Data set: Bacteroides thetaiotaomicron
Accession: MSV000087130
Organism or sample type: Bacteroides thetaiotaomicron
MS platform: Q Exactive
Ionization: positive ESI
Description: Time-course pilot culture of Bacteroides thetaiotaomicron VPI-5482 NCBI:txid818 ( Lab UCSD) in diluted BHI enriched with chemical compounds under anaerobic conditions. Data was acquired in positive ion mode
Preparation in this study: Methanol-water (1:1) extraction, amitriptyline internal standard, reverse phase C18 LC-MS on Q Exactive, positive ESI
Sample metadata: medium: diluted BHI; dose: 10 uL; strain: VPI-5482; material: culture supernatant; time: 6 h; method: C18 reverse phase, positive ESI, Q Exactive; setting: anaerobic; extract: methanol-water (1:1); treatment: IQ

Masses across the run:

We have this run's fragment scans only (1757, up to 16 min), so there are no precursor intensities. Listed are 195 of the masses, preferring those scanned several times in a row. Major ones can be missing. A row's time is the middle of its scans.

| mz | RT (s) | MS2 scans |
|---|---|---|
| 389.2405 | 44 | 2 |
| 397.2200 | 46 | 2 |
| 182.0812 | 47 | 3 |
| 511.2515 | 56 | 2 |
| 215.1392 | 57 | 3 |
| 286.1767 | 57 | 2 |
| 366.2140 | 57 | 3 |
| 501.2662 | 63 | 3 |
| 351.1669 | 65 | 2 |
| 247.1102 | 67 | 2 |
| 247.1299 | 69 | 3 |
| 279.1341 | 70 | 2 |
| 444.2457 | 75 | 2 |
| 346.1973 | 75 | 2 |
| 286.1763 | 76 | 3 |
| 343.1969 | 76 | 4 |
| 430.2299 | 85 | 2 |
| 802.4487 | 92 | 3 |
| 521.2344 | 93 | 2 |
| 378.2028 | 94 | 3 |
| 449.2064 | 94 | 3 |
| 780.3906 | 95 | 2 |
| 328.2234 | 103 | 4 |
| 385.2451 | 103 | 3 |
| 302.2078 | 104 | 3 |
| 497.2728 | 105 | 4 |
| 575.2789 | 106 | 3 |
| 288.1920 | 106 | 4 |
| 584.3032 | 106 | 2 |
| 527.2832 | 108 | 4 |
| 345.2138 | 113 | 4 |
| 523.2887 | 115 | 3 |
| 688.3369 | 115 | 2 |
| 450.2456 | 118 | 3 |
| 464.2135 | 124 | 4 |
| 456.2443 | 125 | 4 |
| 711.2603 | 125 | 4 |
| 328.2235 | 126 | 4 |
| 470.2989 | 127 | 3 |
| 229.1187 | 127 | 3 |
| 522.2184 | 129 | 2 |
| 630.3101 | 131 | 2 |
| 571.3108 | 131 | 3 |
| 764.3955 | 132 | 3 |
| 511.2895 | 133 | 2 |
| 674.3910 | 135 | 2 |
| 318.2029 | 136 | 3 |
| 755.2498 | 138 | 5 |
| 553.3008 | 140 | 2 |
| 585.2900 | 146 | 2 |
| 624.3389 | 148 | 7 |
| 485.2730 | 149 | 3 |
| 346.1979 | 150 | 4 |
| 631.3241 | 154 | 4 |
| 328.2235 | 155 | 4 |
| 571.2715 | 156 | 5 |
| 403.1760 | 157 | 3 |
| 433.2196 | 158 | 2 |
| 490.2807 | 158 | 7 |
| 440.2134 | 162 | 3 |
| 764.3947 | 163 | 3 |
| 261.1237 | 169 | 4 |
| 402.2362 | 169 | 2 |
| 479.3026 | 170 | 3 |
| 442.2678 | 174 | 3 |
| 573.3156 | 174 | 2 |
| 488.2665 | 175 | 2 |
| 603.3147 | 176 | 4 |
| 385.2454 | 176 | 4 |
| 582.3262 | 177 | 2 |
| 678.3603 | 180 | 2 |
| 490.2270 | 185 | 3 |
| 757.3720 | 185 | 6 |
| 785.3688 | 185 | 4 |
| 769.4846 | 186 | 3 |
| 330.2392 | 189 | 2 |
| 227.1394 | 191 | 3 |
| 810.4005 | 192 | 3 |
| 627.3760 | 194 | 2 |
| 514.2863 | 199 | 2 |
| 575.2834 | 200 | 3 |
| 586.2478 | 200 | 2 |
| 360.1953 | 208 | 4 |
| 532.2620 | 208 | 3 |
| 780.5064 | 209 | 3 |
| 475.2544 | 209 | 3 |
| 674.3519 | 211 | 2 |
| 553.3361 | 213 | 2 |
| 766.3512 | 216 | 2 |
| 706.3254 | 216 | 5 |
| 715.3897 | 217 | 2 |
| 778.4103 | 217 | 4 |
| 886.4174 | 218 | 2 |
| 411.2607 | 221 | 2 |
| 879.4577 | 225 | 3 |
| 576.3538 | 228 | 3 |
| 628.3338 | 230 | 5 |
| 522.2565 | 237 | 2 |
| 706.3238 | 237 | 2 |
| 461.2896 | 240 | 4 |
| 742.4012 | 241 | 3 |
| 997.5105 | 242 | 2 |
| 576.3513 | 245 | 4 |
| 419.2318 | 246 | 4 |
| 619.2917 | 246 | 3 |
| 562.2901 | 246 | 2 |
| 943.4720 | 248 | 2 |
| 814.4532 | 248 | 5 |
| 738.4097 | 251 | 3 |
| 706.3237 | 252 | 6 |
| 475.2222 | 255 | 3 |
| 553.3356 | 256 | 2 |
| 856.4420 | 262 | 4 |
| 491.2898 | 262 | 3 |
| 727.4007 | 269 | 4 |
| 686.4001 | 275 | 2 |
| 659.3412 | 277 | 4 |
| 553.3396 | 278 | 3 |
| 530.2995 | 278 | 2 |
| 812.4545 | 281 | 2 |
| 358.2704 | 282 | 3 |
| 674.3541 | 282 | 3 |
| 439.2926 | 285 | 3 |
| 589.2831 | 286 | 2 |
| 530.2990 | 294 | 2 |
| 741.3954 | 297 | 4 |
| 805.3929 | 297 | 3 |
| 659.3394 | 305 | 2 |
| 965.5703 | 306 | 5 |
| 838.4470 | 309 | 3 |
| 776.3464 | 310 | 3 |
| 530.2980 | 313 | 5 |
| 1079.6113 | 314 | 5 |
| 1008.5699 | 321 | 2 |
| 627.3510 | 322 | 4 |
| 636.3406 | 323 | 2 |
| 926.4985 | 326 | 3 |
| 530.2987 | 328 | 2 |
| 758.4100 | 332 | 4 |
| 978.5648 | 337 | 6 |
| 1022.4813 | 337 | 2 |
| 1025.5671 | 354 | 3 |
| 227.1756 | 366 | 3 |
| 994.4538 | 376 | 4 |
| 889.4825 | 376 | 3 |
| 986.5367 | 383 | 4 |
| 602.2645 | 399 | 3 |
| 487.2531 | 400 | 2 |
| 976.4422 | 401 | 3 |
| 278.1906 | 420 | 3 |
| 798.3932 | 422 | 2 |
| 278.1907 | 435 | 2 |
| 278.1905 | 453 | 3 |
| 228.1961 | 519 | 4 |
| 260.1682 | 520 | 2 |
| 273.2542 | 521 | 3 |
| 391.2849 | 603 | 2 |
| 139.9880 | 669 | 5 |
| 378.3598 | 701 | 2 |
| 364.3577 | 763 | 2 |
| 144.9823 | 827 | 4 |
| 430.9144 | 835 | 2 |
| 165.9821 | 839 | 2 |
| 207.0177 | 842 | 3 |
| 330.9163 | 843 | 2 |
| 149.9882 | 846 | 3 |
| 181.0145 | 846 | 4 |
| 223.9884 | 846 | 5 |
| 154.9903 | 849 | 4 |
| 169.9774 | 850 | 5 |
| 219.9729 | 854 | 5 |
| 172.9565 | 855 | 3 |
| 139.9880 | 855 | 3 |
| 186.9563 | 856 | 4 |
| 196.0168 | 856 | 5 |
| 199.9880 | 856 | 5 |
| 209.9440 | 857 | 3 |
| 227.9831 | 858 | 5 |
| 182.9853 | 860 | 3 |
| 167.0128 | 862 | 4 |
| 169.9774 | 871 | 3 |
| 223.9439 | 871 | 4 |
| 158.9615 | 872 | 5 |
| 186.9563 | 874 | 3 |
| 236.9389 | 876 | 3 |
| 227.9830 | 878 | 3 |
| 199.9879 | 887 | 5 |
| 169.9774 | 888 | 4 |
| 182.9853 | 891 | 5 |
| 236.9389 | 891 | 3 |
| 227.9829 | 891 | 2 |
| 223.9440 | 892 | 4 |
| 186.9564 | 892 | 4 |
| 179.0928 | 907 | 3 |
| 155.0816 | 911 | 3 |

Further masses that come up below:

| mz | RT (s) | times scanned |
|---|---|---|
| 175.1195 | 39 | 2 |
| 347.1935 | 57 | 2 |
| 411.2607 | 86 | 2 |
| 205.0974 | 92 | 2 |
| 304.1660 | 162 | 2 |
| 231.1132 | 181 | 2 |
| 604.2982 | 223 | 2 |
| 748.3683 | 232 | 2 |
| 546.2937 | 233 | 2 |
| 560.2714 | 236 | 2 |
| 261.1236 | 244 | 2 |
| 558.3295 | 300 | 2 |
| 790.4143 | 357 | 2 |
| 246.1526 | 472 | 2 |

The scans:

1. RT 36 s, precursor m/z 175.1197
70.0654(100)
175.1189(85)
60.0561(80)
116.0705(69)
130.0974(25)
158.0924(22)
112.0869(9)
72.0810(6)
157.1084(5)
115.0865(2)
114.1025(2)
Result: Fragments: 158.0924 C6H12N3O2+, 130.0974 C5H12N3O+, 116.0705 C5H10NO2+, 112.0869 C5H10N3+, 72.0810 C4H10N+, 70.0654 C4H8N+. C6H14N4O2, seen as [M+H]+. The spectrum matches Arginine, N=C(N)NCCCC(N)C(=O)O (MSI level 2). Class: Organic acids and derivatives > Carboxylic acids and derivatives.

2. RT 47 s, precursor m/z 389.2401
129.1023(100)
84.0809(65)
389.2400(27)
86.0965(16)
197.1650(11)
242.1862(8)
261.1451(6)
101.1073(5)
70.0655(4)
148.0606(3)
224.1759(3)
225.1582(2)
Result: Fragment formulas: 129.1023 C6H13N2O+, 84.0809 C5H10N+. [M+H]+ of C17H32N4O6; a weak lead is Lys-Ile-Glu, CCC(C)C(NC(=O)C(N)CCCCN)C(=O)NC(CCC(=O)O)C(=O)O or something close to it. Likely class: Polypeptides.
Ranked candidates for C17H32N4O6 [M+H]+: Lys-Ile-Glu, CCC(C)C(NC(=O)C(N)CCCCN)C(=O)NC(CCC(=O)O)C(=O)O 30%; Lys-Leu-Glu, CC(C)CC(NC(=O)C(N)CCCCN)C(=O)NC(CCC(=O)O)C(=O)O 11%; something else 59%

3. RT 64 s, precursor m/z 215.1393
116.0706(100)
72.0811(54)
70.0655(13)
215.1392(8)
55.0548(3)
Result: Peaks explained: 116.0706 C5H10NO2+, 72.0811 C4H10N+, 70.0655 C4H8N+, 55.0548 C4H7+. Level 2: Valylproline | C10H18N2O3 | [M+H]+ | CC(C)C(N)C(=O)N1CCCC1C(=O)O. Class: Organic acids and derivatives > Carboxylic acids and derivatives.

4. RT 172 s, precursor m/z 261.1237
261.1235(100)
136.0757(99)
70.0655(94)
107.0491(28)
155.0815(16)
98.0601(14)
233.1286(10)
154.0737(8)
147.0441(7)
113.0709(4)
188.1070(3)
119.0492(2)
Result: cyclo(tyrosyl-prolyl), C14H16N2O3, [M+H]+, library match (level 2). SMILES O=C1C(Cc2ccc(O)cc2)N=C(O)C2CCCN12. (Organic acids and derivatives > Carboxylic acids and derivatives)

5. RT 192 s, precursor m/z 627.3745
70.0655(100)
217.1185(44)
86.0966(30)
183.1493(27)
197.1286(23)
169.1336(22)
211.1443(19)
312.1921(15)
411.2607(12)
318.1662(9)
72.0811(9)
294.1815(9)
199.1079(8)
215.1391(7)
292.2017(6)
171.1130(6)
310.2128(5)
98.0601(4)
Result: Assigned ions: 217.1185 C9H17N2O4+, 70.0655 C4H8N+. [M+H]+ of C29H50N6O9; a weak lead is CCC(C)C(NC(=O)C1CCCN1C(=O)C(N)C(C)C)C(=O)NC(C(=O)N1CCCC1C(=O)NC(C(=O)O)C(C)O)C(C)O or something close to it. Likely class: Polypeptides.
Ranked candidates for C29H50N6O9 [M+H]+: CCC(C)C(NC(=O)C1CCCN1C(=O)C(N)C(C)C)C(=O)NC(C(=O)N1CCCC1C(=O)NC(C(=O)O)C(C)O)C(C)O 12%; CC(C)CC(NC(=O)C1CCCN1C(=O)C(N)C(C)C)C(=O)NC(C(=O)N1CCCC1C(=O)NC(C(=O)O)C(C)O)C(C)O (in silico) 3%; something else 85%

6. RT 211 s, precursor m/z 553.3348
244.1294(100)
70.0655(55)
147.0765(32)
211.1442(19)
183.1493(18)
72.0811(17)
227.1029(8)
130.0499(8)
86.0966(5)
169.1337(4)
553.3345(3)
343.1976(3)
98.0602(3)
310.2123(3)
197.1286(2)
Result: Fragments: 244.1294 C10H18N3O4+, 70.0655 C4H8N+. [M+H]+ of C26H44N6O7; a weak lead is CC(C)CC(N)C(=O)N1CCCC1C(=O)NC(C(=O)N1CCCC1C(=O)NC(CCC(N)=O)C(=O)O)C(C)C or something close to it.

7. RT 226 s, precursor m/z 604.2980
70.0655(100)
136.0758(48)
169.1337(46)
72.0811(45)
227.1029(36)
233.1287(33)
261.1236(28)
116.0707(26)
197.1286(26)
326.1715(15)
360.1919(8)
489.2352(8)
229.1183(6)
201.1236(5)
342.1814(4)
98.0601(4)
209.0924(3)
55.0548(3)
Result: Fragments: 169.1337 C9H17N2O+, 136.0758 C8H10NO+, 70.0655 C4H8N+. [M+H]+ of C29H41N5O9; probably beta-casochemotide-1, CC(C)C(NC(=O)C1CCCN1C(=O)C(N)Cc1ccc(O)cc1)C(=O)NC(CCC(=O)O)C(=O)N1CCCC1C(=O)O or a near isomer. Likely class: Polypeptides.

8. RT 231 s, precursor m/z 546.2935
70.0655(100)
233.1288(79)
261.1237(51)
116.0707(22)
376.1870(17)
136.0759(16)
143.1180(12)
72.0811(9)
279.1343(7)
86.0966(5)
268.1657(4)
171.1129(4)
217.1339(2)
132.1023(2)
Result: Peaks explained: 261.1237 C14H17N2O3+, 233.1288 C13H17N2O2+, 116.0707 C5H10NO2+, 70.0655 C4H8N+. [M+H]+ of C27H39N5O7; a weak lead is CC(N)C(=O)NC(C(=O)N1CCCC1C(=O)NC(Cc1ccc(O)cc1)C(=O)N1CCCC1C(=O)O)C(C)C or something close to it. Likely class: Polypeptides.

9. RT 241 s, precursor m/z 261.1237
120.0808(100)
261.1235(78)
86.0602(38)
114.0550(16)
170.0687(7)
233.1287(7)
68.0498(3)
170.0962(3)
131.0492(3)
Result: Neutral losses: CO (carbon monoxide) to 233.1287. Diagnostic: 120.0808 phenylalanine immonium. [M+H]+ of C14H16N2O3. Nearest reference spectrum cyclo(Phe-4-Hyp), O=C1NC(Cc2ccccc2)C(=O)N2CC(O)CC12; the fit is partial, so an isomer is as likely. The isomer cyclo(-L-Phe-D-6-Hyp) (O=C1C(Cc2ccccc2)NC(=O)C2(O)CCCN12) fits about as well. Belongs to Carboxylic acids and derivatives.

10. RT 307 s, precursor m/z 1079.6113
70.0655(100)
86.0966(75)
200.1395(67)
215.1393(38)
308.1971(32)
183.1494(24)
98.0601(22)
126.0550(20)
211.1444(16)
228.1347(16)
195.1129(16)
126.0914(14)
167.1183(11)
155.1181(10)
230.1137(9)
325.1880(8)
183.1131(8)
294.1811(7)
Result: Assigned ions: 200.1395 C9H18N3O2+, 86.0966 C5H12N+, 70.0655 C4H8N+. [M+H]+ of C49H82N12O15; a weak lead is CCC(C)C(NC(=O)C(N)CC(N)=O)C(=O)N1CCCC1C(=O)N1CCCC1C(=O)NC(CC(C)C)C(=O)NC(C(=O)NC(CCC(N)=O)C(=O)NC(C(=O)N1CCCC1C(=O)NC(C(=O)O)C(C)C)C(C)O)C(C)O or something close to it.
Ranked candidates for C49H82N12O15 [M+H]+: CCC(C)C(NC(=O)C(N)CC(N)=O)C(=O)N1CCCC1C(=O)N1CCCC1C(=O)NC(CC(C)C)C(=O)NC(C(=O)NC(CCC(N)=O)C(=O)NC(C(=O)N1CCCC1C(=O)NC(C(=O)O)C(C)C)C(C)O)C(C)O 25%; something else 75%

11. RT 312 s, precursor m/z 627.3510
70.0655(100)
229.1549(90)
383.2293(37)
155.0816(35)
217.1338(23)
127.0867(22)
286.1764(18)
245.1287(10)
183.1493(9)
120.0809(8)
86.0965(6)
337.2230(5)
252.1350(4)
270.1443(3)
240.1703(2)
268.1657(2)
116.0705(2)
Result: Fragments: 229.1549 C11H21N2O3+, 70.0655 C4H8N+. [M+H]+ of C32H46N6O7; probably Isoleucine, L-prolyl-phenylalanyl-prolylglycyl-prolyl-, CCC(C)C(NC(=O)C1CCCN1C(=O)CNC(=O)C1CCCN1C(=O)C(Cc1ccccc1)NC(=O)C1CCCN1)C(=O)O or a near isomer. Likely class: Polypeptides.

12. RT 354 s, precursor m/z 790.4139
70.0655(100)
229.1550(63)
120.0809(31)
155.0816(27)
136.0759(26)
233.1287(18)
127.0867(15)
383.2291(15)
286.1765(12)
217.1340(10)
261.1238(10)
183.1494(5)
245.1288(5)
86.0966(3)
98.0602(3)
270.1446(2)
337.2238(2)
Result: Assigned ions: 229.1550 C11H21N2O3+, 155.0816 C7H11N2O2+, 120.0809 C8H10N+, 70.0655 C4H8N+. [M+H]+ of C41H55N7O9; a weak lead is CCC(C)C(NC(=O)C1CCCN1C(=O)CNC(=O)C1CCCN1C(=O)C(Cc1ccccc1)NC(=O)C1CCCN1C(=O)C(N)Cc1ccc(O)cc1)C(=O)O or something close to it.

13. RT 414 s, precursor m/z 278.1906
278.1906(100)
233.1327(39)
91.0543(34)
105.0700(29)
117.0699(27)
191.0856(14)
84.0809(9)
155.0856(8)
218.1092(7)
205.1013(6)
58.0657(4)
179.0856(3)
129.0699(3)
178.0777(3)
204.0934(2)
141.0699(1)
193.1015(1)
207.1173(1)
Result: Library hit: Amitriptyline; C20H23N; [M+H]+; C1Cc2ccccc2C(=CCCN(C)C)c2ccccc21. Class: Benzenoids / Dibenzocycloheptenes.

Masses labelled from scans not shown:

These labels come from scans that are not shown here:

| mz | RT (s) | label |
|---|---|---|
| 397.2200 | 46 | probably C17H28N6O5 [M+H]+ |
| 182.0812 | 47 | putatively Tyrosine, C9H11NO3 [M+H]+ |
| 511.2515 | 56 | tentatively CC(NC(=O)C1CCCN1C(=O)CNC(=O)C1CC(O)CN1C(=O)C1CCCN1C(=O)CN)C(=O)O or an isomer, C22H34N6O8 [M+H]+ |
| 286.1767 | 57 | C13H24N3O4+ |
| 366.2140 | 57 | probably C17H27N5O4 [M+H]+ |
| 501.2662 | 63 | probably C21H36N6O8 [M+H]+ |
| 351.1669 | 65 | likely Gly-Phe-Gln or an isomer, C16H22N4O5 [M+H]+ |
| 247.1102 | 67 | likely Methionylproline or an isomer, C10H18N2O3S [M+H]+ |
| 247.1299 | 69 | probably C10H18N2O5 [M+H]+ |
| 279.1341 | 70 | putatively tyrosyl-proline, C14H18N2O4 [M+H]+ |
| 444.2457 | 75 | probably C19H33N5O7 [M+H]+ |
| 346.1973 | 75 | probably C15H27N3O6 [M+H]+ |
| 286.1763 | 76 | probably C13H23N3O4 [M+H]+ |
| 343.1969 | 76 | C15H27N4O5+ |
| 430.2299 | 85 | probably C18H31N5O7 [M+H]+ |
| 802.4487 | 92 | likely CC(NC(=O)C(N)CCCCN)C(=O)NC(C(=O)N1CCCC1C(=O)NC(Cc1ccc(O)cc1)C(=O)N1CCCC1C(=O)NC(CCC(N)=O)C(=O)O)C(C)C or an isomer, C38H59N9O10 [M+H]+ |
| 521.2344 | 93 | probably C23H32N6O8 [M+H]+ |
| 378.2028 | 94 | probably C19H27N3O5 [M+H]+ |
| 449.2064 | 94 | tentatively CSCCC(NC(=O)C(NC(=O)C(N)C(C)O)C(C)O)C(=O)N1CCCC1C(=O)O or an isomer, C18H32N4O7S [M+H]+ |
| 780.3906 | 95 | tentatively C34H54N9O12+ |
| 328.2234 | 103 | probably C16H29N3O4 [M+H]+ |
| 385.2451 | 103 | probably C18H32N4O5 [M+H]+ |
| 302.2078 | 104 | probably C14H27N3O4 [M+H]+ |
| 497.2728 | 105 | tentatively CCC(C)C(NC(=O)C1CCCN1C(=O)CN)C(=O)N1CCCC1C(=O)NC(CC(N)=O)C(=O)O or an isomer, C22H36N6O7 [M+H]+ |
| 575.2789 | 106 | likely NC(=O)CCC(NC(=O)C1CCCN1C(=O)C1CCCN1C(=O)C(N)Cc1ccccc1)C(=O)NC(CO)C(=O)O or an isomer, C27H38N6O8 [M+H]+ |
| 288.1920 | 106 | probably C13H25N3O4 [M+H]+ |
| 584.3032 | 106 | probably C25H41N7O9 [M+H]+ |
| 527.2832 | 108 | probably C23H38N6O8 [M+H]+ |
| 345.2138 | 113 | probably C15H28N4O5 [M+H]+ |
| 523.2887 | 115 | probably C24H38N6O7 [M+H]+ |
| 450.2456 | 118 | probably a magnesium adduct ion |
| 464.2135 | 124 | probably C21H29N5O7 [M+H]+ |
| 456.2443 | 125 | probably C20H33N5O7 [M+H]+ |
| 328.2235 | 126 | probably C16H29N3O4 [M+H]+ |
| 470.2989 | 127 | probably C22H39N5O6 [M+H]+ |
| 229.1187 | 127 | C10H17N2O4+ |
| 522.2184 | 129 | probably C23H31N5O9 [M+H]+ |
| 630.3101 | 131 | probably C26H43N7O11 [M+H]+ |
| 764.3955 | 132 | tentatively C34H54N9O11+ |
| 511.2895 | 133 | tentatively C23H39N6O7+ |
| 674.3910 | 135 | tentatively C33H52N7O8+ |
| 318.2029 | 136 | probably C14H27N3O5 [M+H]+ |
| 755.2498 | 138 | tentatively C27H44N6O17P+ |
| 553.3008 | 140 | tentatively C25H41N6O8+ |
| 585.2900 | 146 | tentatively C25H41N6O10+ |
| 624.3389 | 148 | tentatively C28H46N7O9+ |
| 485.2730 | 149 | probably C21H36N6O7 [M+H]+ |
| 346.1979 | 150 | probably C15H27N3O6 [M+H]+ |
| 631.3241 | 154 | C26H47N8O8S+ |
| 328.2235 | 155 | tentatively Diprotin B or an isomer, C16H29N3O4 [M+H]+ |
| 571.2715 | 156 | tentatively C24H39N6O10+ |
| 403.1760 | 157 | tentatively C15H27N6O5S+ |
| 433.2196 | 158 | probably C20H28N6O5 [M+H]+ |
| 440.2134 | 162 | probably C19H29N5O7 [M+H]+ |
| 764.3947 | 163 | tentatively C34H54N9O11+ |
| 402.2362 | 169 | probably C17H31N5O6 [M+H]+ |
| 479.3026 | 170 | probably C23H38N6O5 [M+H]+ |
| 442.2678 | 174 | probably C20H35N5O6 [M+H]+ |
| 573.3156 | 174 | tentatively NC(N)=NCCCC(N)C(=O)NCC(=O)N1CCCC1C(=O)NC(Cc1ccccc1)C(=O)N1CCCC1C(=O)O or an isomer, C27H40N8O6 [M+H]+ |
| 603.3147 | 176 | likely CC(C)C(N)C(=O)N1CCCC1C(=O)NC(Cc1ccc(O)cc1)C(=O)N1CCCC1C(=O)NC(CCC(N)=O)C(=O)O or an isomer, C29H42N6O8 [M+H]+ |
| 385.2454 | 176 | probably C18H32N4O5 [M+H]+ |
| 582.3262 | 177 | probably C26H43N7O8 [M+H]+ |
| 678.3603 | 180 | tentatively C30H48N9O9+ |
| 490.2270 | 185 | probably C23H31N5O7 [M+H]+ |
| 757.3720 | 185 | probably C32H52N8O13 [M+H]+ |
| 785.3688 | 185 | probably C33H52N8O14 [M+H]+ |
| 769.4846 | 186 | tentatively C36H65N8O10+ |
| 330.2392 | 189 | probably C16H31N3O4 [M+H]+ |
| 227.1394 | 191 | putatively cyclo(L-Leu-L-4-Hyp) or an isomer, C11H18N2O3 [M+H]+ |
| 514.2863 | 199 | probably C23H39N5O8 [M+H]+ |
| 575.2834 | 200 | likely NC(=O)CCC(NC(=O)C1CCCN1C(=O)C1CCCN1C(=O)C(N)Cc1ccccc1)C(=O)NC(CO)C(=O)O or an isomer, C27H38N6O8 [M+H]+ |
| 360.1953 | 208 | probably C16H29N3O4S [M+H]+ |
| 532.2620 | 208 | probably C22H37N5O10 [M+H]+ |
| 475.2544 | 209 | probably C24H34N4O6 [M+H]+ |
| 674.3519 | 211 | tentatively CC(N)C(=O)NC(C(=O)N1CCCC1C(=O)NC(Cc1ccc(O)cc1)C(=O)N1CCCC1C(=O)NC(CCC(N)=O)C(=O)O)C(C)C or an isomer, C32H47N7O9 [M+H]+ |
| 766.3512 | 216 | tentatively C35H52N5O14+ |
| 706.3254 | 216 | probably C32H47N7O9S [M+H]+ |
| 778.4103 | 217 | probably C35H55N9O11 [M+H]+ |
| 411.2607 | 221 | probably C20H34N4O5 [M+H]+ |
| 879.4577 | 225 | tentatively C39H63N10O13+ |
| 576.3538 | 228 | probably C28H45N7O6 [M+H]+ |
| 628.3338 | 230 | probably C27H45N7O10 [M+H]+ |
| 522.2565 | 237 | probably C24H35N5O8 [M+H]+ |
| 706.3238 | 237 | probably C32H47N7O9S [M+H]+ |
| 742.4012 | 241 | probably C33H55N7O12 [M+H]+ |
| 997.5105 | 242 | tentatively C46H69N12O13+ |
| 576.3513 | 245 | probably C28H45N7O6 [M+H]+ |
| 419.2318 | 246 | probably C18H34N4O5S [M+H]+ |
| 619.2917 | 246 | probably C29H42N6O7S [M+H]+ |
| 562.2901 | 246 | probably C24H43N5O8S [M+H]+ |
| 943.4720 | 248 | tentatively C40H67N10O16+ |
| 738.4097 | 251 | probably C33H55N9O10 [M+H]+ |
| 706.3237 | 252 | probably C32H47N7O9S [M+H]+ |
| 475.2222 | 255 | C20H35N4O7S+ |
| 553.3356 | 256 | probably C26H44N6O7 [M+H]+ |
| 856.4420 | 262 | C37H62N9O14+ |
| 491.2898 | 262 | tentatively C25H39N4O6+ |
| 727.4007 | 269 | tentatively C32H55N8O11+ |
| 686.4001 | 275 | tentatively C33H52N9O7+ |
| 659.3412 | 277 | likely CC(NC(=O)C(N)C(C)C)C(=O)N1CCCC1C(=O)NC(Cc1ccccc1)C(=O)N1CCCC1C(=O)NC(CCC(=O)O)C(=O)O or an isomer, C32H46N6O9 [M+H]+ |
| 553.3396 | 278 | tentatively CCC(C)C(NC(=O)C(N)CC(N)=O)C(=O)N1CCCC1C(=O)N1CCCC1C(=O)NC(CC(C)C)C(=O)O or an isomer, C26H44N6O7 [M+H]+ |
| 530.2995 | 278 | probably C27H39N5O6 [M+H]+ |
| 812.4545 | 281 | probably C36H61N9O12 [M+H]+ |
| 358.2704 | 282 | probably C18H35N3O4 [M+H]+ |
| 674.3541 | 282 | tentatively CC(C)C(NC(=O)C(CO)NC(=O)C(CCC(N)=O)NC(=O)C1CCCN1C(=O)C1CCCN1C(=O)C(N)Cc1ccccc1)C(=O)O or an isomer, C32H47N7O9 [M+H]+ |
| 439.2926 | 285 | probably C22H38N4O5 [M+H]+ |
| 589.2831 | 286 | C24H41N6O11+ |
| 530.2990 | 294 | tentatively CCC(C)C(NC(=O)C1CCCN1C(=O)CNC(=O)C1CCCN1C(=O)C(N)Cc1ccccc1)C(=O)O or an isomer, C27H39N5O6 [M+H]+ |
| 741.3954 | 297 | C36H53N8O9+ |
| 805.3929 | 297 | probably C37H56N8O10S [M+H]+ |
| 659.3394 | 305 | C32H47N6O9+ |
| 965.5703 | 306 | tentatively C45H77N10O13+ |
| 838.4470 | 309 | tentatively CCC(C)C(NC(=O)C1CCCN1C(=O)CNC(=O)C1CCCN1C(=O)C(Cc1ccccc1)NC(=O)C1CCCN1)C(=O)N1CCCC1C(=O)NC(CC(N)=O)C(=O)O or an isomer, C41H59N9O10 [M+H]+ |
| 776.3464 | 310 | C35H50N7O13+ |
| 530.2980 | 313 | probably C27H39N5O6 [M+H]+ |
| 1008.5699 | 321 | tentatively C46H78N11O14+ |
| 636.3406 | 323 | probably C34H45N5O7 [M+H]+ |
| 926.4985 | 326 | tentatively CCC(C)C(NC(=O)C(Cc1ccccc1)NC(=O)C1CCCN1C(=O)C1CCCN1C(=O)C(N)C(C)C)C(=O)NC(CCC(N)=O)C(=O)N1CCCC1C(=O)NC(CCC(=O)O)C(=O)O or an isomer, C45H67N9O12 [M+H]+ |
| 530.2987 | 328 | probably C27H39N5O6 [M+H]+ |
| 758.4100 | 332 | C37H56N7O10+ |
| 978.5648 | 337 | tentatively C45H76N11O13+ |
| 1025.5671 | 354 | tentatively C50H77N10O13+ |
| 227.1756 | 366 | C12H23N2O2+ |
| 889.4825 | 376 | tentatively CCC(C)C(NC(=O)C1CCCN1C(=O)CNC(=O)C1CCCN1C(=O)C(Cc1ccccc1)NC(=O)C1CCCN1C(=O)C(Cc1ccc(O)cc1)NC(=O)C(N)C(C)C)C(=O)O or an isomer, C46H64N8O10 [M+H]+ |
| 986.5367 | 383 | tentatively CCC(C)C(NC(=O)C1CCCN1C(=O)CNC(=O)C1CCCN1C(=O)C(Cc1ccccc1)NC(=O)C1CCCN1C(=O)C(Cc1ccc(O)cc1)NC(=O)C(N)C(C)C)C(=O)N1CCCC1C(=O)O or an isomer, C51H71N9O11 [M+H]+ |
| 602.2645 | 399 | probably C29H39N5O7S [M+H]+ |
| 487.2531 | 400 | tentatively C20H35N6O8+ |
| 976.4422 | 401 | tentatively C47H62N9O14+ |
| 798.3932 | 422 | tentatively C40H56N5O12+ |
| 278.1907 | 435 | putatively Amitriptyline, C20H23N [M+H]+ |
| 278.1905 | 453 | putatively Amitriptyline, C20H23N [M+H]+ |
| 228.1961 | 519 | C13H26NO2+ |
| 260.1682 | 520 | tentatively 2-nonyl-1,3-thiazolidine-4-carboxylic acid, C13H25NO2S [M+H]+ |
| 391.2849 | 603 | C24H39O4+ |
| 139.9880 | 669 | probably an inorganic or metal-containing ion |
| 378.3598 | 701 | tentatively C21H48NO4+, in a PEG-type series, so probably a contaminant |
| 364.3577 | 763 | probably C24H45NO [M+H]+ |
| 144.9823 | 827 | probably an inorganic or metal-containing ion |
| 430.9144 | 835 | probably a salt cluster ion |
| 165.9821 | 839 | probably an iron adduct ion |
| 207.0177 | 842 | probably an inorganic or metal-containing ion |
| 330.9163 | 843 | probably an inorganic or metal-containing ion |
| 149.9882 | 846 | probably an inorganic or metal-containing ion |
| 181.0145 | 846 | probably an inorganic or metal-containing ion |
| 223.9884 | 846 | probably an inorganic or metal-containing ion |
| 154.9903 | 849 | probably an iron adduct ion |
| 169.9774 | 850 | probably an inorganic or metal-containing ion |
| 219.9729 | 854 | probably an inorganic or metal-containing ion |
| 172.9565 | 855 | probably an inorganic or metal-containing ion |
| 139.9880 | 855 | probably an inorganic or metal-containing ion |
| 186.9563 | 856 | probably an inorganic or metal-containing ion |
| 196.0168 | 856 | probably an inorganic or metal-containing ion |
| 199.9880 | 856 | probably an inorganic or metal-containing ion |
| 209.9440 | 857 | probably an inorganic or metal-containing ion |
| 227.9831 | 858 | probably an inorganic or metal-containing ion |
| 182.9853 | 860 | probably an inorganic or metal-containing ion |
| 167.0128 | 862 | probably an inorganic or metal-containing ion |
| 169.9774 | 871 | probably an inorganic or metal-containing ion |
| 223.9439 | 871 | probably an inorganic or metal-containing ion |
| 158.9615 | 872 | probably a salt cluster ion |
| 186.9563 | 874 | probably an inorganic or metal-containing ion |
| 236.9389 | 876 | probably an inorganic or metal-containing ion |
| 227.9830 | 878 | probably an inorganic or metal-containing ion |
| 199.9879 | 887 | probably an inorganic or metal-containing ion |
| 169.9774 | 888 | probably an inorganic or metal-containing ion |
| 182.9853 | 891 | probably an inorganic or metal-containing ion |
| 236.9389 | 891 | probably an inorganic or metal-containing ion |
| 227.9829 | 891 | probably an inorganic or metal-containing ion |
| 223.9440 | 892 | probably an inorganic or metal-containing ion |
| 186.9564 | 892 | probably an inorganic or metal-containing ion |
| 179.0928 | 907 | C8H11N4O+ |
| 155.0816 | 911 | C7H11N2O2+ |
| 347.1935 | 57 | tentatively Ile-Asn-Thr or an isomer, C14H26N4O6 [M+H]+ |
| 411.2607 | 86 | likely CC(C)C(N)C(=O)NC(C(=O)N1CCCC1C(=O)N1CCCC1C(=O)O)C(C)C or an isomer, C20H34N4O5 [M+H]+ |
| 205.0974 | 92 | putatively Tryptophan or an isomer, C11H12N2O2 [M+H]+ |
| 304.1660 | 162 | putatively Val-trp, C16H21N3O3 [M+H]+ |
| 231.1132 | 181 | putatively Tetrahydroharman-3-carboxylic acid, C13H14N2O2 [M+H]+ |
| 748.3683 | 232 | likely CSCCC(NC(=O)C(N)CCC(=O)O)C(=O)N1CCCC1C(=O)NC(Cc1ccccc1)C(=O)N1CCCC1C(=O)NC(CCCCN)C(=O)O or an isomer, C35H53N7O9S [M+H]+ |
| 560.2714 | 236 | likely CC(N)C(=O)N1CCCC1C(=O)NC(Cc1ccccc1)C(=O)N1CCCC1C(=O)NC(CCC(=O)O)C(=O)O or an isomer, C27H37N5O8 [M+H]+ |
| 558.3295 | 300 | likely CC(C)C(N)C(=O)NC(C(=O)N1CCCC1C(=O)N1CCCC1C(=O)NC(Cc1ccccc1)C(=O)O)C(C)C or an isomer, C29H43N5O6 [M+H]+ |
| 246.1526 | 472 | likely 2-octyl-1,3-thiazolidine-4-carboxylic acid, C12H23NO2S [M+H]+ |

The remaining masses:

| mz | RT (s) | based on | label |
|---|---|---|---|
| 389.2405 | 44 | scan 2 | tentatively Lys-Ile-Glu or an isomer, C17H32N4O6 [M+H]+ |
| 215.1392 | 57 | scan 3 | putatively Valylproline, C10H18N2O3 [M+H]+ |
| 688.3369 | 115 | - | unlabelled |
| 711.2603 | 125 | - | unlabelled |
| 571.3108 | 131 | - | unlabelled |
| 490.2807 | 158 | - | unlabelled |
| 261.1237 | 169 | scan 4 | putatively cyclo(tyrosyl-prolyl), C14H16N2O3 [M+H]+ |
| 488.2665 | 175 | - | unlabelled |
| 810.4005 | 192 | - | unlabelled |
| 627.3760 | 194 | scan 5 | tentatively CCC(C)C(NC(=O)C1CCCN1C(=O)C(N)C(C)C)C(=O)NC(C(=O)N1CCCC1C(=O)NC(C(=O)O)C(C)O)C(C)O or an isomer, C29H50N6O9 [M+H]+ |
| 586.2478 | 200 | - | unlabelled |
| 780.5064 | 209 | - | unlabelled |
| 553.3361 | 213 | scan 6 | tentatively CC(C)CC(N)C(=O)N1CCCC1C(=O)NC(C(=O)N1CCCC1C(=O)NC(CCC(N)=O)C(=O)O)C(C)C or an isomer, C26H44N6O7 [M+H]+ |
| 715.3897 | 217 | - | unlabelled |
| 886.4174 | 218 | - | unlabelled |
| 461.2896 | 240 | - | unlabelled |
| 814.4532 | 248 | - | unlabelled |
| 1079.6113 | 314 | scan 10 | tentatively CCC(C)C(NC(=O)C(N)CC(N)=O)C(=O)N1CCCC1C(=O)N1CCCC1C(=O)NC(CC(C)C)C(=O)NC(C(=O)NC(CCC(N)=O)C(=O)NC(C(=O)N1CCCC1C(=O)NC(C(=O)O)C(C)C)C(C)O)C(C)O or an isomer, C49H82N12O15 [M+H]+ |
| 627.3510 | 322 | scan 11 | likely Isoleucine, L-prolyl-phenylalanyl-prolylglycyl-prolyl- or an isomer, C32H46N6O7 [M+H]+ |
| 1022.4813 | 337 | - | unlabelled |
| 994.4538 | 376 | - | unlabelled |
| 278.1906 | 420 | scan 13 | putatively Amitriptyline, C20H23N [M+H]+ |
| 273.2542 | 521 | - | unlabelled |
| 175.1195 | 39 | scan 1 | putatively Arginine, C6H14N4O2 [M+H]+ |
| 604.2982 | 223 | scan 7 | likely beta-casochemotide-1 or an isomer, C29H41N5O9 [M+H]+ |
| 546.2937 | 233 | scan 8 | tentatively CC(N)C(=O)NC(C(=O)N1CCCC1C(=O)NC(Cc1ccc(O)cc1)C(=O)N1CCCC1C(=O)O)C(C)C or an isomer, C27H39N5O7 [M+H]+ |
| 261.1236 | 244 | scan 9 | tentatively cyclo(Phe-4-Hyp) or an isomer, C14H16N2O3 [M+H]+ |
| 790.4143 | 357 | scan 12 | tentatively CCC(C)C(NC(=O)C1CCCN1C(=O)CNC(=O)C1CCCN1C(=O)C(Cc1ccccc1)NC(=O)C1CCCN1C(=O)C(N)Cc1ccc(O)cc1)C(=O)O or an isomer, C41H55N7O9 [M+H]+ |

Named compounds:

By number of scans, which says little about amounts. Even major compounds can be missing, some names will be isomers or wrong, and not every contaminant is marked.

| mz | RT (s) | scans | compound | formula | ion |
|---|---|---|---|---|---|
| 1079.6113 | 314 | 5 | tentatively CCC(C)C(NC(=O)C(N)CC(N)=O)C(=O)N1CCCC1C(=O)N1CCCC1C(=O)NC(CC(C)C)C(=O)NC(C(=O)NC(CCC(N)=O)C(=O)NC(C(=O)N1CCCC1C(=O)NC(C(=O)O)C(C)C)C(C)O)C(C)O or an isomer | C49H82N12O15 | [M+H]+ |
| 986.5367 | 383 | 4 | tentatively CCC(C)C(NC(=O)C1CCCN1C(=O)CNC(=O)C1CCCN1C(=O)C(Cc1ccccc1)NC(=O)C1CCCN1C(=O)C(Cc1ccc(O)cc1)NC(=O)C(N)C(C)C)C(=O)N1CCCC1C(=O)O or an isomer | C51H71N9O11 | [M+H]+ |
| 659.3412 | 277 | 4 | likely CC(NC(=O)C(N)C(C)C)C(=O)N1CCCC1C(=O)NC(Cc1ccccc1)C(=O)N1CCCC1C(=O)NC(CCC(=O)O)C(=O)O or an isomer | C32H46N6O9 | [M+H]+ |
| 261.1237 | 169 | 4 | putatively cyclo(tyrosyl-prolyl) | C14H16N2O3 | [M+H]+ |
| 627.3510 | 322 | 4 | likely Isoleucine, L-prolyl-phenylalanyl-prolylglycyl-prolyl- or an isomer | C32H46N6O7 | [M+H]+ |
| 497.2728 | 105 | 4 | tentatively CCC(C)C(NC(=O)C1CCCN1C(=O)CN)C(=O)N1CCCC1C(=O)NC(CC(N)=O)C(=O)O or an isomer | C22H36N6O7 | [M+H]+ |
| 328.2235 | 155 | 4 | tentatively Diprotin B or an isomer | C16H29N3O4 | [M+H]+ |
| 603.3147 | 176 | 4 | likely CC(C)C(N)C(=O)N1CCCC1C(=O)NC(Cc1ccc(O)cc1)C(=O)N1CCCC1C(=O)NC(CCC(N)=O)C(=O)O or an isomer | C29H42N6O8 | [M+H]+ |
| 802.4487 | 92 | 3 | likely CC(NC(=O)C(N)CCCCN)C(=O)NC(C(=O)N1CCCC1C(=O)NC(Cc1ccc(O)cc1)C(=O)N1CCCC1C(=O)NC(CCC(N)=O)C(=O)O)C(C)C or an isomer | C38H59N9O10 | [M+H]+ |
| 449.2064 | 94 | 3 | tentatively CSCCC(NC(=O)C(NC(=O)C(N)C(C)O)C(C)O)C(=O)N1CCCC1C(=O)O or an isomer | C18H32N4O7S | [M+H]+ |
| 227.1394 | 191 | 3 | putatively cyclo(L-Leu-L-4-Hyp) or an isomer | C11H18N2O3 | [M+H]+ |
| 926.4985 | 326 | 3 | tentatively CCC(C)C(NC(=O)C(Cc1ccccc1)NC(=O)C1CCCN1C(=O)C1CCCN1C(=O)C(N)C(C)C)C(=O)NC(CCC(N)=O)C(=O)N1CCCC1C(=O)NC(CCC(=O)O)C(=O)O or an isomer | C45H67N9O12 | [M+H]+ |
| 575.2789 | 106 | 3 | likely NC(=O)CCC(NC(=O)C1CCCN1C(=O)C1CCCN1C(=O)C(N)Cc1ccccc1)C(=O)NC(CO)C(=O)O or an isomer | C27H38N6O8 | [M+H]+ |
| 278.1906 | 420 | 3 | putatively Amitriptyline | C20H23N | [M+H]+ |
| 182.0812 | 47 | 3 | putatively Tyrosine | C9H11NO3 | [M+H]+ |
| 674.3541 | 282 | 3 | tentatively CC(C)C(NC(=O)C(CO)NC(=O)C(CCC(N)=O)NC(=O)C1CCCN1C(=O)C1CCCN1C(=O)C(N)Cc1ccccc1)C(=O)O or an isomer | C32H47N7O9 | [M+H]+ |
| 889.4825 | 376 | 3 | tentatively CCC(C)C(NC(=O)C1CCCN1C(=O)CNC(=O)C1CCCN1C(=O)C(Cc1ccccc1)NC(=O)C1CCCN1C(=O)C(Cc1ccc(O)cc1)NC(=O)C(N)C(C)C)C(=O)O or an isomer | C46H64N8O10 | [M+H]+ |
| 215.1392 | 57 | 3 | putatively Valylproline | C10H18N2O3 | [M+H]+ |
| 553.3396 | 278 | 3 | tentatively CCC(C)C(NC(=O)C(N)CC(N)=O)C(=O)N1CCCC1C(=O)N1CCCC1C(=O)NC(CC(C)C)C(=O)O or an isomer | C26H44N6O7 | [M+H]+ |
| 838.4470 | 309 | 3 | tentatively CCC(C)C(NC(=O)C1CCCN1C(=O)CNC(=O)C1CCCN1C(=O)C(Cc1ccccc1)NC(=O)C1CCCN1)C(=O)N1CCCC1C(=O)NC(CC(N)=O)C(=O)O or an isomer | C41H59N9O10 | [M+H]+ |
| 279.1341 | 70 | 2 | putatively tyrosyl-proline | C14H18N2O4 | [M+H]+ |
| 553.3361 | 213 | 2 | tentatively CC(C)CC(N)C(=O)N1CCCC1C(=O)NC(C(=O)N1CCCC1C(=O)NC(CCC(N)=O)C(=O)O)C(C)C or an isomer | C26H44N6O7 | [M+H]+ |
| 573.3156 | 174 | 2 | tentatively NC(N)=NCCCC(N)C(=O)NCC(=O)N1CCCC1C(=O)NC(Cc1ccccc1)C(=O)N1CCCC1C(=O)O or an isomer | C27H40N8O6 | [M+H]+ |
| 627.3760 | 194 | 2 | tentatively CCC(C)C(NC(=O)C1CCCN1C(=O)C(N)C(C)C)C(=O)NC(C(=O)N1CCCC1C(=O)NC(C(=O)O)C(C)O)C(C)O or an isomer | C29H50N6O9 | [M+H]+ |
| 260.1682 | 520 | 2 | tentatively 2-nonyl-1,3-thiazolidine-4-carboxylic acid | C13H25NO2S | [M+H]+ |
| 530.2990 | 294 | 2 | tentatively CCC(C)C(NC(=O)C1CCCN1C(=O)CNC(=O)C1CCCN1C(=O)C(N)Cc1ccccc1)C(=O)O or an isomer | C27H39N5O6 | [M+H]+ |
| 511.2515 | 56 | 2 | tentatively CC(NC(=O)C1CCCN1C(=O)CNC(=O)C1CC(O)CN1C(=O)C1CCCN1C(=O)CN)C(=O)O or an isomer | C22H34N6O8 | [M+H]+ |
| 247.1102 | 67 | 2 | likely Methionylproline or an isomer | C10H18N2O3S | [M+H]+ |
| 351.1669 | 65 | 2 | likely Gly-Phe-Gln or an isomer | C16H22N4O5 | [M+H]+ |
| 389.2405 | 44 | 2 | tentatively Lys-Ile-Glu or an isomer | C17H32N4O6 | [M+H]+ |
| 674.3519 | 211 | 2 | tentatively CC(N)C(=O)NC(C(=O)N1CCCC1C(=O)NC(Cc1ccc(O)cc1)C(=O)N1CCCC1C(=O)NC(CCC(N)=O)C(=O)O)C(C)C or an isomer | C32H47N7O9 | [M+H]+ |
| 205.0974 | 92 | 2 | putatively Tryptophan or an isomer | C11H12N2O2 | [M+H]+ |
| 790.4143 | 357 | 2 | tentatively CCC(C)C(NC(=O)C1CCCN1C(=O)CNC(=O)C1CCCN1C(=O)C(Cc1ccccc1)NC(=O)C1CCCN1C(=O)C(N)Cc1ccc(O)cc1)C(=O)O or an isomer | C41H55N7O9 | [M+H]+ |
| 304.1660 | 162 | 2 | putatively Val-trp | C16H21N3O3 | [M+H]+ |
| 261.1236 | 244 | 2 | tentatively cyclo(Phe-4-Hyp) or an isomer | C14H16N2O3 | [M+H]+ |
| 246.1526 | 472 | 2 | likely 2-octyl-1,3-thiazolidine-4-carboxylic acid | C12H23NO2S | [M+H]+ |
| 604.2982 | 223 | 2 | likely beta-casochemotide-1 or an isomer | C29H41N5O9 | [M+H]+ |
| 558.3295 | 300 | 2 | likely CC(C)C(N)C(=O)NC(C(=O)N1CCCC1C(=O)N1CCCC1C(=O)NC(Cc1ccccc1)C(=O)O)C(C)C or an isomer | C29H43N5O6 | [M+H]+ |
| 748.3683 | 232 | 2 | likely CSCCC(NC(=O)C(N)CCC(=O)O)C(=O)N1CCCC1C(=O)NC(Cc1ccccc1)C(=O)N1CCCC1C(=O)NC(CCCCN)C(=O)O or an isomer | C35H53N7O9S | [M+H]+ |
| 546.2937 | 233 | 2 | tentatively CC(N)C(=O)NC(C(=O)N1CCCC1C(=O)NC(Cc1ccc(O)cc1)C(=O)N1CCCC1C(=O)O)C(C)C or an isomer | C27H39N5O7 | [M+H]+ |
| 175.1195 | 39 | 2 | putatively Arginine | C6H14N4O2 | [M+H]+ |
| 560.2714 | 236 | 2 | likely CC(N)C(=O)N1CCCC1C(=O)NC(Cc1ccccc1)C(=O)N1CCCC1C(=O)NC(CCC(=O)O)C(=O)O or an isomer | C27H37N5O8 | [M+H]+ |
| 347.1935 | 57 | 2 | tentatively Ile-Asn-Thr or an isomer | C14H26N4O6 | [M+H]+ |
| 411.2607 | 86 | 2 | likely CC(C)C(N)C(=O)NC(C(=O)N1CCCC1C(=O)N1CCCC1C(=O)O)C(C)C or an isomer | C20H34N4O5 | [M+H]+ |
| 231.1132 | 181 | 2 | putatively Tetrahydroharman-3-carboxylic acid | C13H14N2O2 | [M+H]+ |